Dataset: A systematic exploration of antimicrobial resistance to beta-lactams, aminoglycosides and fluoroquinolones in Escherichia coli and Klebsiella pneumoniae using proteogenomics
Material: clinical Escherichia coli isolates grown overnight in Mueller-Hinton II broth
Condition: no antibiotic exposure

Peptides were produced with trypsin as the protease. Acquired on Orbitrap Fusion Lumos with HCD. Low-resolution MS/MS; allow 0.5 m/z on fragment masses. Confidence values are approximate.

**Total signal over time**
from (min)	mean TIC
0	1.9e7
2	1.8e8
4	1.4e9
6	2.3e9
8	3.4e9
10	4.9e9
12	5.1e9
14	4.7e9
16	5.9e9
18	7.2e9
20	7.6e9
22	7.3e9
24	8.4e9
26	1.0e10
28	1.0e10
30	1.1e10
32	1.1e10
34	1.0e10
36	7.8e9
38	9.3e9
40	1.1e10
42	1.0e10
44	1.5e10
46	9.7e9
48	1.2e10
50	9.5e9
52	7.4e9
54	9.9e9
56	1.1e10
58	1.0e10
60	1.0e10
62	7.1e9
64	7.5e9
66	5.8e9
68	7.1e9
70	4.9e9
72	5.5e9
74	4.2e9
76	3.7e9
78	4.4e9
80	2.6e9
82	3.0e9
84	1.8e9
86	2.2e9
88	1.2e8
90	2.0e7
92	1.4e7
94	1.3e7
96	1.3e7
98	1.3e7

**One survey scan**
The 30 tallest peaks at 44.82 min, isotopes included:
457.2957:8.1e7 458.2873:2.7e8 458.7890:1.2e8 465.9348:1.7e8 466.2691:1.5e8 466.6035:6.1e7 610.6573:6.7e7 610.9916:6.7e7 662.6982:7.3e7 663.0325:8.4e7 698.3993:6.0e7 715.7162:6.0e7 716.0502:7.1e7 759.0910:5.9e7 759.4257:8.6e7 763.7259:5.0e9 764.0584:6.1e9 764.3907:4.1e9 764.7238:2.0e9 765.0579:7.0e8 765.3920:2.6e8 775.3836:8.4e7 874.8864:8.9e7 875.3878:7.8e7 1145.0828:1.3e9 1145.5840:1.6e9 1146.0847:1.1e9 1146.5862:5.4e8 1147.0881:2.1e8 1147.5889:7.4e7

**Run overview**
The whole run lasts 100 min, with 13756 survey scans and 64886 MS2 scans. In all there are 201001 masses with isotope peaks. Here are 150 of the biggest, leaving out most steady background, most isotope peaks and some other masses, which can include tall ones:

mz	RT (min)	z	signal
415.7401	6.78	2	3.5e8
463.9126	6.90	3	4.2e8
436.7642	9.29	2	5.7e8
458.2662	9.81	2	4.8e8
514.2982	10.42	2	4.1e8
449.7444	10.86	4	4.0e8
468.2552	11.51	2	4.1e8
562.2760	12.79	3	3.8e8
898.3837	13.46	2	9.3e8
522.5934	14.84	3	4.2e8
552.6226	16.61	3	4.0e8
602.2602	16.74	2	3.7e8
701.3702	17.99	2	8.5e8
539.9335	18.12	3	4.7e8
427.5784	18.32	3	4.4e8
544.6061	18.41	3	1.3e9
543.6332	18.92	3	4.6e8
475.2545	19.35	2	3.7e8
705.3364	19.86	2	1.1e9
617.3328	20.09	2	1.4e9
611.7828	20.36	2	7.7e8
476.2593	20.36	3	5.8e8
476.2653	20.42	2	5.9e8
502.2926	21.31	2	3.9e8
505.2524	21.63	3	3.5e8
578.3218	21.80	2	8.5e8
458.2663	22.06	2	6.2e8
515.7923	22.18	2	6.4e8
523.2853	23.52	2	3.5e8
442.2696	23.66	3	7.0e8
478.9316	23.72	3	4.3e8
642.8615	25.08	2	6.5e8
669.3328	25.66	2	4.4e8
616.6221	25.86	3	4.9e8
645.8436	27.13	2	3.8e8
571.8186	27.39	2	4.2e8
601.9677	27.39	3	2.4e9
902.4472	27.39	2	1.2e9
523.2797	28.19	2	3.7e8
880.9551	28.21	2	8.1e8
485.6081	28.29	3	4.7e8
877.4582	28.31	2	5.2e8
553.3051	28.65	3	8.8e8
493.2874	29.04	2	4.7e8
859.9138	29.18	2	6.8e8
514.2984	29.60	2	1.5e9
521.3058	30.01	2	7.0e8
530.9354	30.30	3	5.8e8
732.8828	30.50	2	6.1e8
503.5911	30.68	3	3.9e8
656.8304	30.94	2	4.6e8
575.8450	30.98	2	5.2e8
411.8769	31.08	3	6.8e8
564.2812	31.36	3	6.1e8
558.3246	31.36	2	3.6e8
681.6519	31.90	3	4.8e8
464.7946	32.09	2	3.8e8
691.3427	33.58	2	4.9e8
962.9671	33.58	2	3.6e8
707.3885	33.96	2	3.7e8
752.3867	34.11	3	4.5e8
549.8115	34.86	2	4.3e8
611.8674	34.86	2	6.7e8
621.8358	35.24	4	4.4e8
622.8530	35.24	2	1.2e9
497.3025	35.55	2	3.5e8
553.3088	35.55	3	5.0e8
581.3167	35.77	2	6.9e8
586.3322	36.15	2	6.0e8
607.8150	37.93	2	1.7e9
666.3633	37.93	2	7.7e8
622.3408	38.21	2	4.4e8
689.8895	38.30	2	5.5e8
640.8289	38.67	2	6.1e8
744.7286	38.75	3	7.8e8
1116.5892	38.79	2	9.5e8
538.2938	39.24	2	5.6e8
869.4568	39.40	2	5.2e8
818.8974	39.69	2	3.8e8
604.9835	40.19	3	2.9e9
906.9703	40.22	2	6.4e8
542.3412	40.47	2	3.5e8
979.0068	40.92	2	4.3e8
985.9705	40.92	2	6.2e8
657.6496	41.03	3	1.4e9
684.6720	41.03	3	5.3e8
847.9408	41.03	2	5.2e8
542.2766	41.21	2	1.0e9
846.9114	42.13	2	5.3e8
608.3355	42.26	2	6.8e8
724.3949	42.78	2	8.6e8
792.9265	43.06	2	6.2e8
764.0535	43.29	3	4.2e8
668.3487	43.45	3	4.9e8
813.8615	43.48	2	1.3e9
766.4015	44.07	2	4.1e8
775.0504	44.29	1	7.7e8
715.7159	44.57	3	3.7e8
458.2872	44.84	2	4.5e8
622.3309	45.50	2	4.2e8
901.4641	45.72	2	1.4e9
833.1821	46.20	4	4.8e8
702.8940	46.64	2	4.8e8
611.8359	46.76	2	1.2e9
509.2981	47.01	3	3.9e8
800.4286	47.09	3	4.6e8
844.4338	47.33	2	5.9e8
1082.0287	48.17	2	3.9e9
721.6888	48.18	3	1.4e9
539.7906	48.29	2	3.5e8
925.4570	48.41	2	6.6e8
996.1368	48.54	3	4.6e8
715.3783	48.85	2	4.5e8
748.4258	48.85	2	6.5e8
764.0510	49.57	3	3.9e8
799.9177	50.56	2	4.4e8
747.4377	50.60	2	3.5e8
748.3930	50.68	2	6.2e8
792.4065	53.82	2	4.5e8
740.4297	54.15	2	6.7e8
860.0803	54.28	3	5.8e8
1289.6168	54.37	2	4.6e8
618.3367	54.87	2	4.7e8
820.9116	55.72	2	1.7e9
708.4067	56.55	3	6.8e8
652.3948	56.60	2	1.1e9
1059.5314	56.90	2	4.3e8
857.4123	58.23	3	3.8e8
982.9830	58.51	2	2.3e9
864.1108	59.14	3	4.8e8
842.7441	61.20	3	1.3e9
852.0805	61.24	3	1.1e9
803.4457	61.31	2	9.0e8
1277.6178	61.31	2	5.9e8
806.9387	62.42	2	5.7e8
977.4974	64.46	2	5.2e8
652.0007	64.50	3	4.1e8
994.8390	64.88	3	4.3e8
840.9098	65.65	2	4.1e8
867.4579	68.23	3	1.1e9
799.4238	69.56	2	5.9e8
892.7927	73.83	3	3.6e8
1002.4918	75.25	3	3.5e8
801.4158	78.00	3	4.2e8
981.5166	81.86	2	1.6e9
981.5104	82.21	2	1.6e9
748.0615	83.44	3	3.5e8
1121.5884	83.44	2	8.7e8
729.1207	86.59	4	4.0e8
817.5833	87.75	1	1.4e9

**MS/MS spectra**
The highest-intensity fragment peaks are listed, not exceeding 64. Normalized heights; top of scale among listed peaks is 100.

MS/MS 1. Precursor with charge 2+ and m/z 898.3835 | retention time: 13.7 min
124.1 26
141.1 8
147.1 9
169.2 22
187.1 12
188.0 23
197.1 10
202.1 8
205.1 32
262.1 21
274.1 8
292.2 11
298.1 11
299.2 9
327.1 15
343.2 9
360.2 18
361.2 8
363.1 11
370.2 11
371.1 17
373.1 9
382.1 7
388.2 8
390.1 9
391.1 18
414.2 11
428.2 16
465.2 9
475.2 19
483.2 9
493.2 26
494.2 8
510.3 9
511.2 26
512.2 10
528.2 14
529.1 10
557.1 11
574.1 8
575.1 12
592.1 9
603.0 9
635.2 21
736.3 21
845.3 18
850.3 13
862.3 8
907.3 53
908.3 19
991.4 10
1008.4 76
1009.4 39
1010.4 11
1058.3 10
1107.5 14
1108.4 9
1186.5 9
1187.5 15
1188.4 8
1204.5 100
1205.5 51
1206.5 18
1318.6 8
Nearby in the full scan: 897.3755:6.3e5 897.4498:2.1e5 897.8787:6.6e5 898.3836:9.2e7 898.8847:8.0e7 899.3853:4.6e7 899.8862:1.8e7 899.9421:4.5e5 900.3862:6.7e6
Explained peaks:
147.1: y1
360.2: y3
475.2: y4
635.2: y5
736.3: y6
850.3: y7
907.3: y8
1008.4: y9
1107.5: y10
1204.5: y11
603.0: y11^2
1318.6: y12
205.1: b2
262.1: b3
391.1: b4
592.1: b6
343.2: y3-NH3
991.4: y9-NH3
1186.5: y11-H2O
1187.5: y11-NH3
187.1: b2-H2O
373.1: b4-H2O
574.1: b6-H2O
575.1: b6-NH3
363.1: a4
908.3: y8+i
1009.4: y9+i
1108.4: y10+i
1188.4: y11-NH3+i
1205.5: y11+i
Putative peptide: GM[+15.9949]GESNPVTGNTC[+57.0215]DNVK
ID confidence: 0.99
Source protein: Outer membrane protein A (ompA, P0A911)

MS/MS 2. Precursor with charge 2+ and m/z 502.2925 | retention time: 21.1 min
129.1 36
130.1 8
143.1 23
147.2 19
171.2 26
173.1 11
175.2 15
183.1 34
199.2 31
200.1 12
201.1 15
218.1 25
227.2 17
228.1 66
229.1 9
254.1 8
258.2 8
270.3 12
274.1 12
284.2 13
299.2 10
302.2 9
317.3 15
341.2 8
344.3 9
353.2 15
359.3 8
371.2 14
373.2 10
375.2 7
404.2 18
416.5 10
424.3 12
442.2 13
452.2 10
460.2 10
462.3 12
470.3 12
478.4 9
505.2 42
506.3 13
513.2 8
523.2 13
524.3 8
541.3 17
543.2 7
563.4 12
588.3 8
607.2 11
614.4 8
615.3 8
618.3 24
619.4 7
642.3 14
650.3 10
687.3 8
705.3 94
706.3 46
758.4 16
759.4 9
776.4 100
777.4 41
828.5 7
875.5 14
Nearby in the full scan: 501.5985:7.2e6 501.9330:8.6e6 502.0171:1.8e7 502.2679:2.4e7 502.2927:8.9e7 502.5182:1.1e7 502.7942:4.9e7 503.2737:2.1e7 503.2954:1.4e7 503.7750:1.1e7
Explained peaks:
147.2: y1
218.1: y2
317.3: y3
404.2: y4
505.2: y5
618.3: y6
705.3: y7
353.2: y7^2
776.4: y8
875.5: y9
228.1: b3
299.2: b4
201.1: y2-NH3
129.1: b2 or y1-H2O
758.4: y8-H2O or a9
506.3: y5+i
619.4: y6+i
706.3: y7+i
777.4: y8+i
Putative peptide: GAVASLTSVAK
ID confidence: 0.99
Source protein: Formate acetyltransferase 1 (pflB, P09373) (or a close relative)

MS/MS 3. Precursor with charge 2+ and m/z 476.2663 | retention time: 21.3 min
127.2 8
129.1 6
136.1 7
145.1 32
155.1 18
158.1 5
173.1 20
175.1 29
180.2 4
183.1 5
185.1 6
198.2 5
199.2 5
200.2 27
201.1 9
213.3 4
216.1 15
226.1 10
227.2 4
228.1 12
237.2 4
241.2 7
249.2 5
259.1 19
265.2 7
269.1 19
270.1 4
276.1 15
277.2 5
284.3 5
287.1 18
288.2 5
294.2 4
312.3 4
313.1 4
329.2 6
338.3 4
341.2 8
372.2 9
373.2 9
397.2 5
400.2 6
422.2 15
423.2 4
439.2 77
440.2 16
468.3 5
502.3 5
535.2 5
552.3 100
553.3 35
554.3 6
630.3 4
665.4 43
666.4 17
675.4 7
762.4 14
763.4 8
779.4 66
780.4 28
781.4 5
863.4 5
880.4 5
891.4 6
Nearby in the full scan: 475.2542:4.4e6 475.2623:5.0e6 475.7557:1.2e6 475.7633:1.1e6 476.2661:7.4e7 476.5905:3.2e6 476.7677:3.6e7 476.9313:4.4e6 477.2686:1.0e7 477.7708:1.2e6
Explained peaks:
175.1: y1
276.1: y2
439.2: y3
552.3: y4
665.4: y5
779.4: y6
880.4: y7
173.1: b2
287.1: b3
400.2: b4
158.1: y1-NH3
422.2: y3-NH3
535.2: y4-NH3
762.4: y6-NH3
863.4: y7-NH3
155.1: b2-H2O
269.1: b3-H2O
145.1: a2
372.2: a4
259.1: a3 or y2-NH3
136.1: imm(Y)
423.2: y3-NH3+i
440.2: y3+i
553.3: y4+i
666.4: y5+i
763.4: y6-NH3+i
780.4: y6+i
Putative peptide: ATNLLYTR
ID confidence: 0.99
Source protein: DNA protection during starvation protein (dps, P0ABT3)

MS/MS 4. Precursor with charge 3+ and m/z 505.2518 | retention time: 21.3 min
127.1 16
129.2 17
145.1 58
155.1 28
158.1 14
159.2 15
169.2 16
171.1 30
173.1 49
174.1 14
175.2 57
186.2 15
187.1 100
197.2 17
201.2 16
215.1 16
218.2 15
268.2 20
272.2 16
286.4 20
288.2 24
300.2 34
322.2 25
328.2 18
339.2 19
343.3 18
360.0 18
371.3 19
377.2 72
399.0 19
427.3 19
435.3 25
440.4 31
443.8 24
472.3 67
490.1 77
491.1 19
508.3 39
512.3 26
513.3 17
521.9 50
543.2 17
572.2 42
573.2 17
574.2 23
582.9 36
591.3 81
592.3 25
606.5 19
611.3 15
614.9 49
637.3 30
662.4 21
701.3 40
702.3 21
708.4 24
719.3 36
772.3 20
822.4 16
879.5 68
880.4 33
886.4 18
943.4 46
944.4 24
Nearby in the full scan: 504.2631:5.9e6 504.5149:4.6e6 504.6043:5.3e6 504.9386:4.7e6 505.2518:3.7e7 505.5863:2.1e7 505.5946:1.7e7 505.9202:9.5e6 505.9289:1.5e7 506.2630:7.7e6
Explained peaks:
175.2: y1
288.2: y2
435.3: y3
218.2: y3^2
572.2: y4
701.3: y5
772.3: y6
886.4: y7
443.8: y7^2
943.4: y8
521.9: y9^2
614.9: y11^2
173.1: b2
343.3: b4
158.1: y1-NH3
155.1: b2-H2O
268.2: b3-H2O
145.1: a2
286.4: b3 or b6^2
472.3: b5 or y8^2
573.2: y4+i
702.3: y5+i
944.4: y8+i
Putative peptide: ATLGEVGNAEHM[+15.9949]LR
ID confidence: 0.99
Source protein: Large ribosomal subunit protein uL2 (rplB, P60424)

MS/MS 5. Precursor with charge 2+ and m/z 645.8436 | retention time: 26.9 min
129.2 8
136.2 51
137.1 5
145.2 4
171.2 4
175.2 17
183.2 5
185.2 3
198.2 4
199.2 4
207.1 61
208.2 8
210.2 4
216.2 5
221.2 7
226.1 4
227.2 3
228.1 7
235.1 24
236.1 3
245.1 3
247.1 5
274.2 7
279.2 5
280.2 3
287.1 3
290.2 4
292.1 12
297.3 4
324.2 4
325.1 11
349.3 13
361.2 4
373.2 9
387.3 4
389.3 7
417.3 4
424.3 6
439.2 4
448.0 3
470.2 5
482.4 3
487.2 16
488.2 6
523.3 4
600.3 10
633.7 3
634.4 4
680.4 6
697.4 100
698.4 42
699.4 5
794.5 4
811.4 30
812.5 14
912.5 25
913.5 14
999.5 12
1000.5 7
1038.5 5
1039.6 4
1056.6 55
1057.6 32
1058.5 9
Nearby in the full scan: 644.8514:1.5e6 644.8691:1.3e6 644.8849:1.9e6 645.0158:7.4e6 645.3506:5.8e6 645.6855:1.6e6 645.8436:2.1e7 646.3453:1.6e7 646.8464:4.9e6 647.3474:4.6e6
Explained peaks:
175.2: y1
274.2: y2
373.2: y3
487.2: y4
600.3: y5
697.4: y6
349.3: y6^2
811.4: y7
912.5: y8
1056.6: y10
235.1: b2
292.1: b3
470.2: y4-NH3
680.4: y6-NH3
794.5: y7-NH3
1038.5: y10-H2O
361.2: b4-H2O
207.1: a2
999.5: y9 or b10-H2O
136.2: imm(Y)
488.2: y4+i
698.4: y6+i
812.5: y7+i
913.5: y8+i
1057.6: y10+i
Putative peptide: AYGSTNPINVVR
ID confidence: 0.99
Source protein: Small ribosomal subunit protein uS5 (rpsE, P0A7W3)

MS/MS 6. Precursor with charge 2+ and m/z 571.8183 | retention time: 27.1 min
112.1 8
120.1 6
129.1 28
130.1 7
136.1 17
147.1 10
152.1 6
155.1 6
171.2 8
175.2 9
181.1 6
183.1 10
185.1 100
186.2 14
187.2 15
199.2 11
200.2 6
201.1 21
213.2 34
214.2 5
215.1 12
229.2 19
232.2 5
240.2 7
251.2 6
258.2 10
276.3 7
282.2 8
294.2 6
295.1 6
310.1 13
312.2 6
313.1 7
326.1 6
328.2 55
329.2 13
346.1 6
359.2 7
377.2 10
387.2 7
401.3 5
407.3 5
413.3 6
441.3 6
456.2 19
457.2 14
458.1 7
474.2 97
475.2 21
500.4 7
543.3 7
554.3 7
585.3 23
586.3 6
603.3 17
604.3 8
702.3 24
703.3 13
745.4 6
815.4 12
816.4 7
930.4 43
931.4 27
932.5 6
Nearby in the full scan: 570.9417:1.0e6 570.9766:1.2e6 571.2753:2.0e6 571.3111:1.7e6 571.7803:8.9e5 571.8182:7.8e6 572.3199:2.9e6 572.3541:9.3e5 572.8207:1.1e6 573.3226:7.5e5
Explained peaks:
147.1: y1
377.2: y3
474.2: y4
603.3: y5
702.3: y6
815.4: y7
930.4: y8
213.2: b2
328.2: b3
441.3: b4
129.1: y1-H2O
258.2: y2-H2O
359.2: y3-H2O
456.2: y4-H2O
585.3: y5-H2O
310.1: b3-H2O
185.1: a2
413.3: a4
475.2: y4+i
604.3: y5+i
703.3: y6+i
816.4: y7+i
931.4: y8+i
Putative peptide: LVDIVEPTEK
ID confidence: 0.99
Source protein: Small ribosomal subunit protein uS10 (rpsJ, P0A7R7)

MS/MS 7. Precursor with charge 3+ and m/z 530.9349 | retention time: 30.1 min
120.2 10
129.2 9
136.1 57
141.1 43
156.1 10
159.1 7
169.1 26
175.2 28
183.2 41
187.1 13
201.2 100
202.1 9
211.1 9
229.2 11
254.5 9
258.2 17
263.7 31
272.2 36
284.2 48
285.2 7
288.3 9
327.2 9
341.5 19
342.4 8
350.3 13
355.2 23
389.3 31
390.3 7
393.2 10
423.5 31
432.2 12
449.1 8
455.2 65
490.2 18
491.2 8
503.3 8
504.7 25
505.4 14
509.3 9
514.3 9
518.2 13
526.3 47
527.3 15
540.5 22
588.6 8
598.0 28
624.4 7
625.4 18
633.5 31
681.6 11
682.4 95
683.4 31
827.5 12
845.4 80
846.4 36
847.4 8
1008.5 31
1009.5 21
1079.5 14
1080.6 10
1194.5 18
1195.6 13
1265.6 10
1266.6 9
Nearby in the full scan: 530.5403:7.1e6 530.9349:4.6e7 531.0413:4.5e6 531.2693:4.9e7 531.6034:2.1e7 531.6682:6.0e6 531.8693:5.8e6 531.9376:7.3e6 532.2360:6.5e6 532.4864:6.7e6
Explained peaks:
175.2: y1
288.3: y2
389.3: y3
526.3: y4
263.7: y4^2
625.4: y5
682.4: y6
845.4: y7
423.5: y7^2
1008.5: y8
504.7: y8^2
1079.5: y9
540.5: y9^2
1194.5: y10
598.0: y10^2
1265.6: y11
633.5: y11^2
229.2: b2
509.3: y4-NH3
624.4: y11-H2O^2
211.1: b2-H2O
201.2: a2
455.2: b8^2 or y12^3
136.1: imm(Y)
390.3: y3+i
527.3: y4+i
683.4: y6+i
846.4: y7+i
1009.5: y8+i
1080.6: y9+i
1195.6: y10+i
1266.6: y11+i
Putative peptide: EVPADAYYGVHTLR
ID confidence: 0.99
Source protein: Aspartate ammonia-lyase (aspA, Q8XDS0)

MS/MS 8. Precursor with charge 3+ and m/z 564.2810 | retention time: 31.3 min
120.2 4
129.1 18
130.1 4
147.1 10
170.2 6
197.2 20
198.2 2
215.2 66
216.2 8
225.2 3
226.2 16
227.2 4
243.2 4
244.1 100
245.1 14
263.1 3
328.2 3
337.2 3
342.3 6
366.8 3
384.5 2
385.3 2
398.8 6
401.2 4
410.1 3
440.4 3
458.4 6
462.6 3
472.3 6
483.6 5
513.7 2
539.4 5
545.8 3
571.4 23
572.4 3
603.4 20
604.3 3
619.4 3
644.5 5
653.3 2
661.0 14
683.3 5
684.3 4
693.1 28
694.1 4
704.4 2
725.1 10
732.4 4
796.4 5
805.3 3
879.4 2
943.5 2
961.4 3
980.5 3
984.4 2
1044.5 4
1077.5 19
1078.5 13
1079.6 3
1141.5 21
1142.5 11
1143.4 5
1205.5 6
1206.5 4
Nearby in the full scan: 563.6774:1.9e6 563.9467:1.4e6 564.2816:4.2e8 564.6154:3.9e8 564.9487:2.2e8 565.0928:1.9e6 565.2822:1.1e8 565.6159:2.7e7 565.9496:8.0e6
Explained peaks:
147.1: y1
244.1: y2
653.3: y5
725.1: y12^2
243.2: b2
129.1: y1-H2O
226.2: y2-H2O
225.2: b2-H2O
215.2: a2
120.2: imm(F)
Putative peptide: EIPM[+15.9949]RPGQLFM[+15.9949]DPK
ID confidence: 0.90
Source protein: Glutamate decarboxylase beta (gadB, P69911) (or a close relative)

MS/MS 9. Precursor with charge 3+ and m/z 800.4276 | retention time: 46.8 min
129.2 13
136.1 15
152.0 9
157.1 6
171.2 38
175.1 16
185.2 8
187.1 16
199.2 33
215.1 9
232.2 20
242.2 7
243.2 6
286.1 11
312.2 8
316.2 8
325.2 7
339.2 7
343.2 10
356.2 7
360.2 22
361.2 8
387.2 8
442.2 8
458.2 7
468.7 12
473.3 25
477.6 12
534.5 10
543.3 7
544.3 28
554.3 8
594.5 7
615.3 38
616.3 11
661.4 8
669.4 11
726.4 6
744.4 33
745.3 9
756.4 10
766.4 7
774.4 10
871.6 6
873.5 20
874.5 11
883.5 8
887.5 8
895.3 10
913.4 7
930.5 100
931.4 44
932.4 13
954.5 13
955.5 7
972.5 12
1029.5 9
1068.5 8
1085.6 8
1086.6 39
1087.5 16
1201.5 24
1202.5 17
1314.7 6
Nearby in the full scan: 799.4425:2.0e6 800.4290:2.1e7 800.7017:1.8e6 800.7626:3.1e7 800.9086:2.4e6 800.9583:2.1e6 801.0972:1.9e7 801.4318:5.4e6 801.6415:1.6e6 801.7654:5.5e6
Explained peaks:
175.1: y1
232.2: y2
360.2: y3
473.3: y4
544.3: y5
615.3: y6
744.4: y7
873.5: y8
930.5: y9
1029.5: y10
1086.6: y11
1201.5: y12
1314.7: y13
199.2: b2
312.2: b3
554.3: b5
669.4: b6
871.6: b8
972.5: b9
1085.6: b10
543.3: b10^2
157.1: y1-H2O
215.1: y2-NH3
343.2: y3-NH3
913.4: y9-NH3
954.5: b9-H2O
171.2: a2
756.4: y15-NH3^2 or y15-H2O^2
361.2: y3+i
616.3: y6+i
745.3: y7+i
874.5: y8+i
931.4: y9+i
1087.5: y11+i
1202.5: y12+i
Putative peptide: VVINKDTTTIIDGVGEEAAIQGR
ID confidence: 0.99
Source protein: Chaperonin GroEL (groEL, P0A6F7)

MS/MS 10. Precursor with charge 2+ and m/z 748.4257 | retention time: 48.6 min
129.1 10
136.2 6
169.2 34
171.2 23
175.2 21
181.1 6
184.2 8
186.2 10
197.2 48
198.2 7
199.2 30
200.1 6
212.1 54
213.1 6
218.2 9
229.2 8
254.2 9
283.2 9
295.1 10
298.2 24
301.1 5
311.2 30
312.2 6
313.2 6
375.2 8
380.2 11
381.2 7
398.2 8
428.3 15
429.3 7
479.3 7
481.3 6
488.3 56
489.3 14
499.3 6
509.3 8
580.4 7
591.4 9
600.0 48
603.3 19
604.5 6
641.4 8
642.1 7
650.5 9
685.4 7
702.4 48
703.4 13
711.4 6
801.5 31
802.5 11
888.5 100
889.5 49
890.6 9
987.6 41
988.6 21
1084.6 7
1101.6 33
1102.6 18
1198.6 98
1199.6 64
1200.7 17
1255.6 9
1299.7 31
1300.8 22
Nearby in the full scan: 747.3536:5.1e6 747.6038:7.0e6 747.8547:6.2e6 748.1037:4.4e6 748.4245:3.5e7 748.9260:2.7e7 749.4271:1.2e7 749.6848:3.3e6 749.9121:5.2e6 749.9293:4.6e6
Explained peaks:
175.2: y1
375.2: y3
488.3: y4
603.3: y5
702.4: y6
801.5: y7
888.5: y8
987.6: y9
1101.6: y10
1198.6: y11
600.0: y11^2
1299.7: y12
650.5: y12^2
197.2: b2
298.2: b3
509.3: b5
685.4: y6-NH3
1084.6: y10-NH3
641.4: y12-H2O^2
591.4: b6-NH3
169.2: a2
481.3: a5
580.4: a6
489.3: y4+i
604.5: y5+i
703.4: y6+i
802.5: y7+i
889.5: y8+i
988.6: y9+i
1102.6: y10+i
1199.6: y11+i
1300.8: y12+i
Putative peptide: VPTPNVSVVDLTVR
ID confidence: 0.99
Source protein: Glyceraldehyde-3-phosphate dehydrogenase A (gapA, P0A9B4)

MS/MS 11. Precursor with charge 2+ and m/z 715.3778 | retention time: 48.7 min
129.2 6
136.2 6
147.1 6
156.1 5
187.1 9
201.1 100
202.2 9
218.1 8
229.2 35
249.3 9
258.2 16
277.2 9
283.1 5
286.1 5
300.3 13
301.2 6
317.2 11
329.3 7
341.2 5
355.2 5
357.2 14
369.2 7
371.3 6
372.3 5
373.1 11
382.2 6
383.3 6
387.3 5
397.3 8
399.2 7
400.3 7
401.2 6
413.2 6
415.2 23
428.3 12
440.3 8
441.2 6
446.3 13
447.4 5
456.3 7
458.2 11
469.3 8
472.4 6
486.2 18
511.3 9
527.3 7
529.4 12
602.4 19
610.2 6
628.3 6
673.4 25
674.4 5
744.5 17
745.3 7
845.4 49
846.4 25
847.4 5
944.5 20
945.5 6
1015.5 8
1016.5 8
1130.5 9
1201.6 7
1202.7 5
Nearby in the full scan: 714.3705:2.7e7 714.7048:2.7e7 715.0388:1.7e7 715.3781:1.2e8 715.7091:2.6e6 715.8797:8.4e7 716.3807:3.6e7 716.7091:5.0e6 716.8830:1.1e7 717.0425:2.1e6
Explained peaks:
147.1: y1
218.1: y2
317.2: y3
446.3: y4
602.4: y6
673.4: y7
744.5: y8
845.4: y9
944.5: y10
1015.5: y11
1130.5: y12
1201.6: y13
229.2: b2
300.3: b3
415.2: b4
486.2: b5
428.3: y4-H2O
527.3: y5-H2O
283.1: b3-NH3
397.3: b4-H2O
201.1: a2
387.3: a4
458.2: a5
674.4: y7+i
745.3: y8+i
846.4: y9+i
945.5: y10+i
1202.7: y13+i
Putative peptide: DIADAVTAAGVEVAK
ID confidence: 0.99
Source protein: Large ribosomal subunit protein bL9 (rplI, P0A7R3)

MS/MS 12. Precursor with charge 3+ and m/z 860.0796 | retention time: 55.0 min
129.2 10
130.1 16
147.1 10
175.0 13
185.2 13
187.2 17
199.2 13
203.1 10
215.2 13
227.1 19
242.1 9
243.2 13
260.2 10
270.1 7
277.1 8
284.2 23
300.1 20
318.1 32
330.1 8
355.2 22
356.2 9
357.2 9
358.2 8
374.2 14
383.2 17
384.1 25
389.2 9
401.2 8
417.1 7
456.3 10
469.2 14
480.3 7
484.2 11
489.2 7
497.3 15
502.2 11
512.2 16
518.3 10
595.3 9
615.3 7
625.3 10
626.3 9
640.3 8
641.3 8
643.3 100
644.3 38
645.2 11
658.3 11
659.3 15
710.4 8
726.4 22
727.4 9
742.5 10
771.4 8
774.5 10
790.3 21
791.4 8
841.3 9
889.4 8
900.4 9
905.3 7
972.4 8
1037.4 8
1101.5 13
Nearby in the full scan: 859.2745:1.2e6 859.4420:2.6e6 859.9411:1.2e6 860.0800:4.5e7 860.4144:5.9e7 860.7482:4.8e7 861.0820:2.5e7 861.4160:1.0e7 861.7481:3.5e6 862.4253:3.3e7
Explained peaks:
147.1: y1
260.2: y2
374.2: y3
489.2: y4
643.3: y6
790.3: y7
889.4: y8
774.5: y14^2
203.1: b2
318.1: b3
417.1: b4
518.3: b5
129.2: y1-H2O
242.1: y2-H2O
243.2: y2-NH3
357.2: y3-NH3
625.3: y6-H2O
300.1: b3-H2O
771.4: b8-H2O
900.4: b9-H2O
175.0: a2
658.3: b7-H2O or b13^2
644.3: y6+i
791.4: y7+i
Putative peptide: TTDVTGTIELPEGVEM[+15.9949]VM[+15.9949]PGDNIK
ID confidence: 0.99
Source protein: Elongation factor Tu (tufA, P0A6N3)

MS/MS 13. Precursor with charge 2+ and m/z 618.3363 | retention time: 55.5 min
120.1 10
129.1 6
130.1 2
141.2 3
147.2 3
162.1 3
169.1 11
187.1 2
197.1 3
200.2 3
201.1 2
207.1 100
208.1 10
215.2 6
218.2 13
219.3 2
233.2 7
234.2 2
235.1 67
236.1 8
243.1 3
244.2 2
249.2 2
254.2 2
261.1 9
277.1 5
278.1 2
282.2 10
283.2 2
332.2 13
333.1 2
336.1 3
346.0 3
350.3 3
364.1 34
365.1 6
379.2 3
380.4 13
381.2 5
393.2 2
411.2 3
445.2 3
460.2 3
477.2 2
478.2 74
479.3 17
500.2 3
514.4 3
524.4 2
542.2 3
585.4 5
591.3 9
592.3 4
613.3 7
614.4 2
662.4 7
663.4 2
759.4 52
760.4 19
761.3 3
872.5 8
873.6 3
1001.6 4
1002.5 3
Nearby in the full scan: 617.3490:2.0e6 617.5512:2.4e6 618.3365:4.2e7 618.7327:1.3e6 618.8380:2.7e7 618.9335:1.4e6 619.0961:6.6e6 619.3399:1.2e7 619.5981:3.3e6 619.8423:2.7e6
Explained peaks:
147.2: y1
218.2: y2
381.2: y3
478.2: y4
591.3: y5
662.4: y6
332.2: y6^2
759.4: y7
380.4: y7^2
872.5: y8
1001.6: y9
235.1: b2
364.1: b3
477.2: b4
129.1: y1-H2O
346.0: b3-H2O
207.1: a2
336.1: a3
120.1: imm(F)
365.1: b3+i
479.3: y4+i
592.3: y5+i
663.4: y6+i
760.4: y7+i
873.6: y8+i
1002.5: y9+i
Putative peptide: SFELPALPYAK
ID confidence: 0.99
Source protein: Superoxide dismutase [Fe] (sodB, P0AGD5)

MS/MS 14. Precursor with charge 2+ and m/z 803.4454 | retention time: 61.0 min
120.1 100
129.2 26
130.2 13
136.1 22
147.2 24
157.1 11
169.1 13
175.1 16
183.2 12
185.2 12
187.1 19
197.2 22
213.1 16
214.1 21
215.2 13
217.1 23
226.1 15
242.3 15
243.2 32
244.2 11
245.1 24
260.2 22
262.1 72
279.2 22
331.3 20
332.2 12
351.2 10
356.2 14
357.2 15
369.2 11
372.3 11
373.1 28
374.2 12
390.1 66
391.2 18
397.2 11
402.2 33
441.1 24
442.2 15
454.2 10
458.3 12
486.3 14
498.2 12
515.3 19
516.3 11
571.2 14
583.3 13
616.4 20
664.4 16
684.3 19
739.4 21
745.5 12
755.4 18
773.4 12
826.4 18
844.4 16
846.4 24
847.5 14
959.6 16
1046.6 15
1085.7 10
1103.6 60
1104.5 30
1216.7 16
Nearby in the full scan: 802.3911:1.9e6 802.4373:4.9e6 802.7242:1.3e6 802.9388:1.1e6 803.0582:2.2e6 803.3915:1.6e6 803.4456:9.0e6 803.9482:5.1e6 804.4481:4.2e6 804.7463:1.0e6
Explained peaks:
147.2: y1
260.2: y2
331.3: y3
402.2: y4
515.3: y5
616.4: y6
745.5: y7
846.4: y8
959.6: y9
1046.6: y10
1103.6: y11
1216.7: y12
262.1: b2
390.1: b3
245.1: b2-NH3
373.1: b3-NH3
486.3: b4-NH3
844.4: b8-NH3
391.2: b3+i
847.5: y8+i
1104.5: y11+i
Putative peptide: FNQIGSLTETLAAIK
ID confidence: 0.99
Source protein: Enolase (eno, P0A6Q1)

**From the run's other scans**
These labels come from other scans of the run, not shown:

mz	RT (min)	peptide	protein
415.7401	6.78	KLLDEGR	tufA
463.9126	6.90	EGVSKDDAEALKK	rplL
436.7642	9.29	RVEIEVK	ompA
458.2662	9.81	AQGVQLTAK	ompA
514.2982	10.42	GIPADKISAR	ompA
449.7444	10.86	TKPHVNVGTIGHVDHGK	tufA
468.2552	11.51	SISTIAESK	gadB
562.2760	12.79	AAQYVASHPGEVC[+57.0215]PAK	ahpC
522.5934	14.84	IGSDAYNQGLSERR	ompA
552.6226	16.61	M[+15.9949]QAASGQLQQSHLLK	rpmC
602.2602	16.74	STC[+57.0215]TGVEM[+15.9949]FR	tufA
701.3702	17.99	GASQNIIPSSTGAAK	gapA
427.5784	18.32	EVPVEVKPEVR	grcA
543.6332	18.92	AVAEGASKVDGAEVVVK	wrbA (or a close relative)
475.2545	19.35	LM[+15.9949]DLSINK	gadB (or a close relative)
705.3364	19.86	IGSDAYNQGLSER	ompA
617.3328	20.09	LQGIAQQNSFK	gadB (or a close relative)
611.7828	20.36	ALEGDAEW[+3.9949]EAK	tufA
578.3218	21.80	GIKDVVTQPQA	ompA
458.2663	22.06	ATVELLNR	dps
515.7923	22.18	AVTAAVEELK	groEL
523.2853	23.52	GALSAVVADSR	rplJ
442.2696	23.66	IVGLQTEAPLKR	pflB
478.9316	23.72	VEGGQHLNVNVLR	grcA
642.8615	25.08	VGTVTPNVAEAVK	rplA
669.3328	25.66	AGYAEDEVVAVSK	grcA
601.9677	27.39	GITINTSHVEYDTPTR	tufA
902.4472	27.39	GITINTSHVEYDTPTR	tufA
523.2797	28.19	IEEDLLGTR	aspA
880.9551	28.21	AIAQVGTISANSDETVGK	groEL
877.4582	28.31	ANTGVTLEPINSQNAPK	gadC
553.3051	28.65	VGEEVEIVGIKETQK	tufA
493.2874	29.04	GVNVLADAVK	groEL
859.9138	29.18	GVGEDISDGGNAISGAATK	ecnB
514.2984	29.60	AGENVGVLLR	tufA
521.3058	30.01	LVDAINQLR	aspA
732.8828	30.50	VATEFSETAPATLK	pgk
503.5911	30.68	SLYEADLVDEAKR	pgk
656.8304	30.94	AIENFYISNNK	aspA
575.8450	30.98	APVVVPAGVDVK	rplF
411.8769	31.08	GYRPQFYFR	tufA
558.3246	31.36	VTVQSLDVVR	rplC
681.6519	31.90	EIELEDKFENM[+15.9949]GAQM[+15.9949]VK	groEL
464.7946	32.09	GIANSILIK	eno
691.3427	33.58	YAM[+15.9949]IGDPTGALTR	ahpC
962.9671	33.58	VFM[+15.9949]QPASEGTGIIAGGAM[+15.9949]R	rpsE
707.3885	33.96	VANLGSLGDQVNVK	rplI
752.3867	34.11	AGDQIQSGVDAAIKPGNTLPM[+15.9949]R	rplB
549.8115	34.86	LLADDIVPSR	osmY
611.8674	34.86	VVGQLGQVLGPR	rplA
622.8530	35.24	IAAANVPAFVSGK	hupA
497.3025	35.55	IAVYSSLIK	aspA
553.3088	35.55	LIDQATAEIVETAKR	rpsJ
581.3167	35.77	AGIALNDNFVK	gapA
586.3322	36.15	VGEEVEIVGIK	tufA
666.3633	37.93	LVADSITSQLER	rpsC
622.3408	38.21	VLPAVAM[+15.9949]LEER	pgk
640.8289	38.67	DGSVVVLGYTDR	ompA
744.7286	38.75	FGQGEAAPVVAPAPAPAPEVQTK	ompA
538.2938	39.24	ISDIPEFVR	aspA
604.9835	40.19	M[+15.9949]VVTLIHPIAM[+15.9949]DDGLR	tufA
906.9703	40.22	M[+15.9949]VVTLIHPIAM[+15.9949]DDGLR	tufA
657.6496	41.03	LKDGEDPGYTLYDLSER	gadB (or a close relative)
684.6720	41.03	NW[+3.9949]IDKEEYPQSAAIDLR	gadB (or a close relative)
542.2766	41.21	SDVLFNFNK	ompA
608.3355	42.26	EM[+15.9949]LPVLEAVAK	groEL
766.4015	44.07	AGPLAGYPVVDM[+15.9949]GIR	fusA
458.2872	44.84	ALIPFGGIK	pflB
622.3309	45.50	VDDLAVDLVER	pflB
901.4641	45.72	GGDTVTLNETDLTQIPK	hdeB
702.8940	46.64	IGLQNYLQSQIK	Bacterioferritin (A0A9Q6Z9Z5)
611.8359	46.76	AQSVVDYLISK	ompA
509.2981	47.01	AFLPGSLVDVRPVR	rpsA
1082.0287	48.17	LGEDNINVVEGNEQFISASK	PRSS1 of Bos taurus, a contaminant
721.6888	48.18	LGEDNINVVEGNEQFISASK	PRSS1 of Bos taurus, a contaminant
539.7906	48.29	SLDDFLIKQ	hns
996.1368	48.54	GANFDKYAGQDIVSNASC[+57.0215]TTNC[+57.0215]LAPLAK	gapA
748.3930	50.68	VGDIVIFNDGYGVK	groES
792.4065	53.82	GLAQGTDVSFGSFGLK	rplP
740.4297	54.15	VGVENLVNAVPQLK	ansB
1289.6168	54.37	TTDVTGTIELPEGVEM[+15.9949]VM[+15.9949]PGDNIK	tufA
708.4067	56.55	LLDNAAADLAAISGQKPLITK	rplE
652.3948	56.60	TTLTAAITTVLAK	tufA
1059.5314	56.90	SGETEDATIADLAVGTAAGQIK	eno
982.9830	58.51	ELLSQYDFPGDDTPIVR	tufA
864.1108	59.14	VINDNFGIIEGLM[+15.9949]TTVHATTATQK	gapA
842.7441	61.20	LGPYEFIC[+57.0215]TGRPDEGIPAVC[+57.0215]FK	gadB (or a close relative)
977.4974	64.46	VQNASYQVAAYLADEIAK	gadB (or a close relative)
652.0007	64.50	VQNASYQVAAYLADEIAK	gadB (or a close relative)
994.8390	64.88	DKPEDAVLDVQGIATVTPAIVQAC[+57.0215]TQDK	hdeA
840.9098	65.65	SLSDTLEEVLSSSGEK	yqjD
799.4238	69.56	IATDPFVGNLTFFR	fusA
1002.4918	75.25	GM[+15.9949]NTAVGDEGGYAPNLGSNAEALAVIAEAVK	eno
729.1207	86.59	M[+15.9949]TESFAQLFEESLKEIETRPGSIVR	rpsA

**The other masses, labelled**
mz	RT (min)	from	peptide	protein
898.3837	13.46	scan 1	GM[+15.9949]GESNPVTGNTC[+57.0215]DNVK	ompA
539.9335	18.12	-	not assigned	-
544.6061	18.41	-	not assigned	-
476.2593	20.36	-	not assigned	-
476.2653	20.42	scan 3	ATNLLYTR	dps
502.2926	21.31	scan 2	GAVASLTSVAK	pflB (or a close relative)
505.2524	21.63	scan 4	ATLGEVGNAEHM[+15.9949]LR	rplB
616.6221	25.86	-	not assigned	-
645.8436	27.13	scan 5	AYGSTNPINVVR	rpsE
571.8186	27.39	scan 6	LVDIVEPTEK	rpsJ
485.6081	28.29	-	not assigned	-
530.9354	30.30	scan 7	EVPADAYYGVHTLR	aspA
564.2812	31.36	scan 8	EIPM[+15.9949]RPGQLFM[+15.9949]DPK	gadB (or a close relative)
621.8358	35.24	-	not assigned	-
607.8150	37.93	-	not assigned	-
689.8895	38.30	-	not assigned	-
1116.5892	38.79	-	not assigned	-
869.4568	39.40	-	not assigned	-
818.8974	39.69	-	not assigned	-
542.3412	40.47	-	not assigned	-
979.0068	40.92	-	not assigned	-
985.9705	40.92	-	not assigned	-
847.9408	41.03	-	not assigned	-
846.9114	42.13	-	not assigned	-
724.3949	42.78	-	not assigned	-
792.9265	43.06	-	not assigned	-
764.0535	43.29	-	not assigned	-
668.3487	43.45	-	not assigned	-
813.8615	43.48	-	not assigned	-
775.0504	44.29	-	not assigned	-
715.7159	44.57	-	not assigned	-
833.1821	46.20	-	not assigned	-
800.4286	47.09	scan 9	VVINKDTTTIIDGVGEEAAIQGR	groEL
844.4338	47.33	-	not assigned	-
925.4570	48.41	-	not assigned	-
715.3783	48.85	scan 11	DIADAVTAAGVEVAK	rplI
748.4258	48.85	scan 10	VPTPNVSVVDLTVR	gapA
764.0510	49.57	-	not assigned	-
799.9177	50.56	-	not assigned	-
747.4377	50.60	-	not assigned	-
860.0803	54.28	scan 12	TTDVTGTIELPEGVEM[+15.9949]VM[+15.9949]PGDNIK	tufA
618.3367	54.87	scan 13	SFELPALPYAK	sodB
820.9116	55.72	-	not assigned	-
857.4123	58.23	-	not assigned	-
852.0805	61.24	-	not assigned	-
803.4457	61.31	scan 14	FNQIGSLTETLAAIK	eno
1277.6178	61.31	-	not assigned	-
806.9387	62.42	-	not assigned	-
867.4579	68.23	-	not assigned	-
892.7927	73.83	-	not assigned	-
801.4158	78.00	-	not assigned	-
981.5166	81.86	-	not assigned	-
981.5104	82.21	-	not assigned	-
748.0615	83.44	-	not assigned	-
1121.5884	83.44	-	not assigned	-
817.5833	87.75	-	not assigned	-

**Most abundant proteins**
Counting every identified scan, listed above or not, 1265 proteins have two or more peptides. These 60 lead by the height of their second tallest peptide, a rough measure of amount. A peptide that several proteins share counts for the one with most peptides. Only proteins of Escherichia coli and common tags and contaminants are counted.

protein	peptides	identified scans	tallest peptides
Serine protease 1 (PRSS1, P00760, Bos taurus), a common contaminant	9	94	5.1e9 3.9e9 2.9e9
Elongation factor Tu (tufA, P0A6N3)	41	274	2.9e9 2.4e9 2.3e9
DNA protection during starvation protein (dps, P0ABT3)	24	131	2.4e9 1.6e9 1.4e9
Glutamate decarboxylase beta (gadB, P69911)	40	211	1.4e9 1.4e9 1.3e9
Outer membrane protein A (ompA, P0A911)	28	88	1.2e9 1.1e9 1.0e9
Glyceraldehyde-3-phosphate dehydrogenase A (gapA, P0A9B4)	34	149	8.5e8 6.9e8 6.5e8
Chaperonin GroEL (groEL, P0A6F7)	59	302	8.1e8 6.8e8 6.4e8
Large ribosomal subunit protein uL1 (rplA, P0A7L2)	16	54	6.7e8 6.5e8 3.4e8
Aspartate ammonia-lyase (aspA, Q8XDS0)	34	153	7.0e8 5.8e8 5.6e8
Formate acetyltransferase 1 (pflB, P09373)	60	190	7.0e8 5.7e8 4.5e8
Phosphoglycerate kinase (pgk, Q8XD03)	27	132	6.1e8 5.6e8 4.4e8
Acid stress chaperone HdeB (hdeB, P0AET2)	6	16	1.4e9 5.4e8 4.7e7
Alkyl hydroperoxide reductase C (ahpC, P0AE10)	16	53	4.9e8 4.9e8 3.8e8
Autonomous glycyl radical cofactor (grcA, P68067)	14	40	4.4e8 4.4e8 4.3e8
Enolase (eno, P0A6Q1)	30	182	9.0e8 4.3e8 3.8e8
Small ribosomal subunit protein uS10 (rpsJ, P0A7R7)	11	21	5.0e8 4.2e8 2.3e8
Elongation factor G (fusA, P0A6N0)	48	154	5.9e8 4.1e8 3.6e8
Small ribosomal subunit protein bS1 (rpsA, P0AG69)	43	169	4.0e8 3.9e8 1.9e8
L-asparaginase 2 (ansB, P00805)	34	104	6.7e8 3.9e8 3.1e8
Large ribosomal subunit protein bL9 (rplI, P0A7R3)	17	76	4.5e8 3.7e8 2.8e8
Small ribosomal subunit protein uS5 (rpsE, P0A7W3)	17	39	3.8e8 3.6e8 3.4e8
Large ribosomal subunit protein uL2 (rplB, P60424)	24	47	4.5e8 3.5e8 2.8e8
NAD(P)H dehydrogenase (quinone) (wrbA, P0A8G6)	17	47	4.6e8 3.5e8 3.2e8
DNA-binding protein H-NS (hns, P0ACG0)	14	37	4.6e8 3.5e8 2.5e8
Large ribosomal subunit protein uL10 (rplJ, P0A7J5)	14	36	6.1e8 3.5e8 2.2e8
Co-chaperonin GroES (groES, P0A6G1)	8	25	6.2e8 3.4e8 2.7e8
Fructose-bisphosphate aldolase class 2 (fbaA, P0AB72)	19	96	3.5e8 3.3e8 3.0e8
Large ribosomal subunit protein uL6 (rplF, P0AG57)	13	42	5.2e8 3.3e8 1.5e8
Osmotically-inducible protein Y (osmY, P0AFH8)	16	40	4.3e8 3.0e8 2.8e8
Large ribosomal subunit protein bL12 (rplL, P0A7K4)	12	33	4.2e8 3.0e8 1.1e8
Large ribosomal subunit protein uL3 (rplC, P60440)	17	32	3.6e8 3.0e8 1.3e8
Small ribosomal subunit protein uS4 (rpsD, P0A7W0)	15	59	3.0e8 2.9e8 2.3e8
Large ribosomal subunit protein uL5 (rplE, P62401)	18	45	6.8e8 2.8e8 2.4e8
Potassium binding protein Kbp (kbp, P0ADE6)	15	52	3.4e8 2.7e8 2.5e8
DNA-binding protein HU-alpha (hupA, P0ACF2)	10	35	1.2e9 2.7e8 1.5e8
Chaperone protein DnaK (dnaK, P0A6Z0)	55	190	4.1e8 2.4e8 2.1e8
UPF0337 protein YjbJ (yjbJ, P68207)	8	19	3.1e8 2.4e8 1.8e8
Small ribosomal subunit protein uS7 (rpsG, P66607)	16	63	2.7e8 2.3e8 1.7e8
Glutamate/gamma-aminobutyrate antiporter (gadC, P58229)	9	21	5.2e8 2.3e8 1.0e8
Bifunctional aldehyde-alcohol dehydrogenase AdhE (adhE, P0A9Q8)	53	134	2.3e8 2.2e8 1.7e8
Bacterioferritin (Z4695, A0A9Q6Z9Z5)	11	47	4.8e8 2.2e8 2.0e8
Acid stress chaperone HdeA (hdeA, P0AET0)	9	37	4.3e8 2.2e8 1.6e8
Malate dehydrogenase (mdh, P61891)	17	87	3.3e8 2.1e8 1.9e8
Dihydrolipoyl dehydrogenase (lpdA, P0A9P2)	30	69	2.6e8 2.1e8 1.4e8
Large ribosomal subunit protein uL4 (rplD, P60725)	13	44	2.7e8 2.1e8 1.3e8
Fructose-bisphosphate aldolase class 1 (fbaB, P0A991)	16	39	2.1e8 2.1e8 1.4e8
Large ribosomal subunit protein uL11 (rplK, P0A7J9)	7	16	3.1e8 2.1e8 1.3e8
Universal stress protein G (uspG, Q8XBT3)	8	58	2.1e8 2.0e8 1.1e8
Large ribosomal subunit protein uL15 (rplO, P66072)	11	15	2.0e8 2.0e8 1.8e8
ATP synthase subunit beta (atpD, P0ABB6)	32	114	2.2e8 1.9e8 1.6e8
Elongation factor Ts (tsf, P0A6P3)	24	75	2.2e8 1.9e8 1.6e8
Large ribosomal subunit protein bL17 (rplQ, P0AG46)	7	19	2.1e8 1.9e8 8.3e7
Large ribosomal subunit protein bL25 (rplY, P68919)	7	17	2.2e8 1.9e8 1.3e8
Small ribosomal subunit protein uS2 (rpsB, P0A7V2)	22	69	2.6e8 1.8e8 1.7e8
Superoxide dismutase [Fe] (sodB, P0AGD5)	9	55	4.7e8 1.8e8 1.3e8
Large ribosomal subunit protein uL22 (rplV, P61177)	11	39	2.3e8 1.8e8 1.3e8
Citrate synthase (gltA, P0ABH7)	17	36	2.0e8 1.8e8 1.7e8
Uncharacterized protein YqjD (yqjD, P64583)	7	13	4.1e8 1.8e8 5.5e7
Acetate kinase (ackA, P0A6A5)	25	80	1.9e8 1.7e8 1.5e8
Small ribosomal subunit protein uS3 (rpsC, P0A7V5)	19	42	7.7e8 1.7e8 1.6e8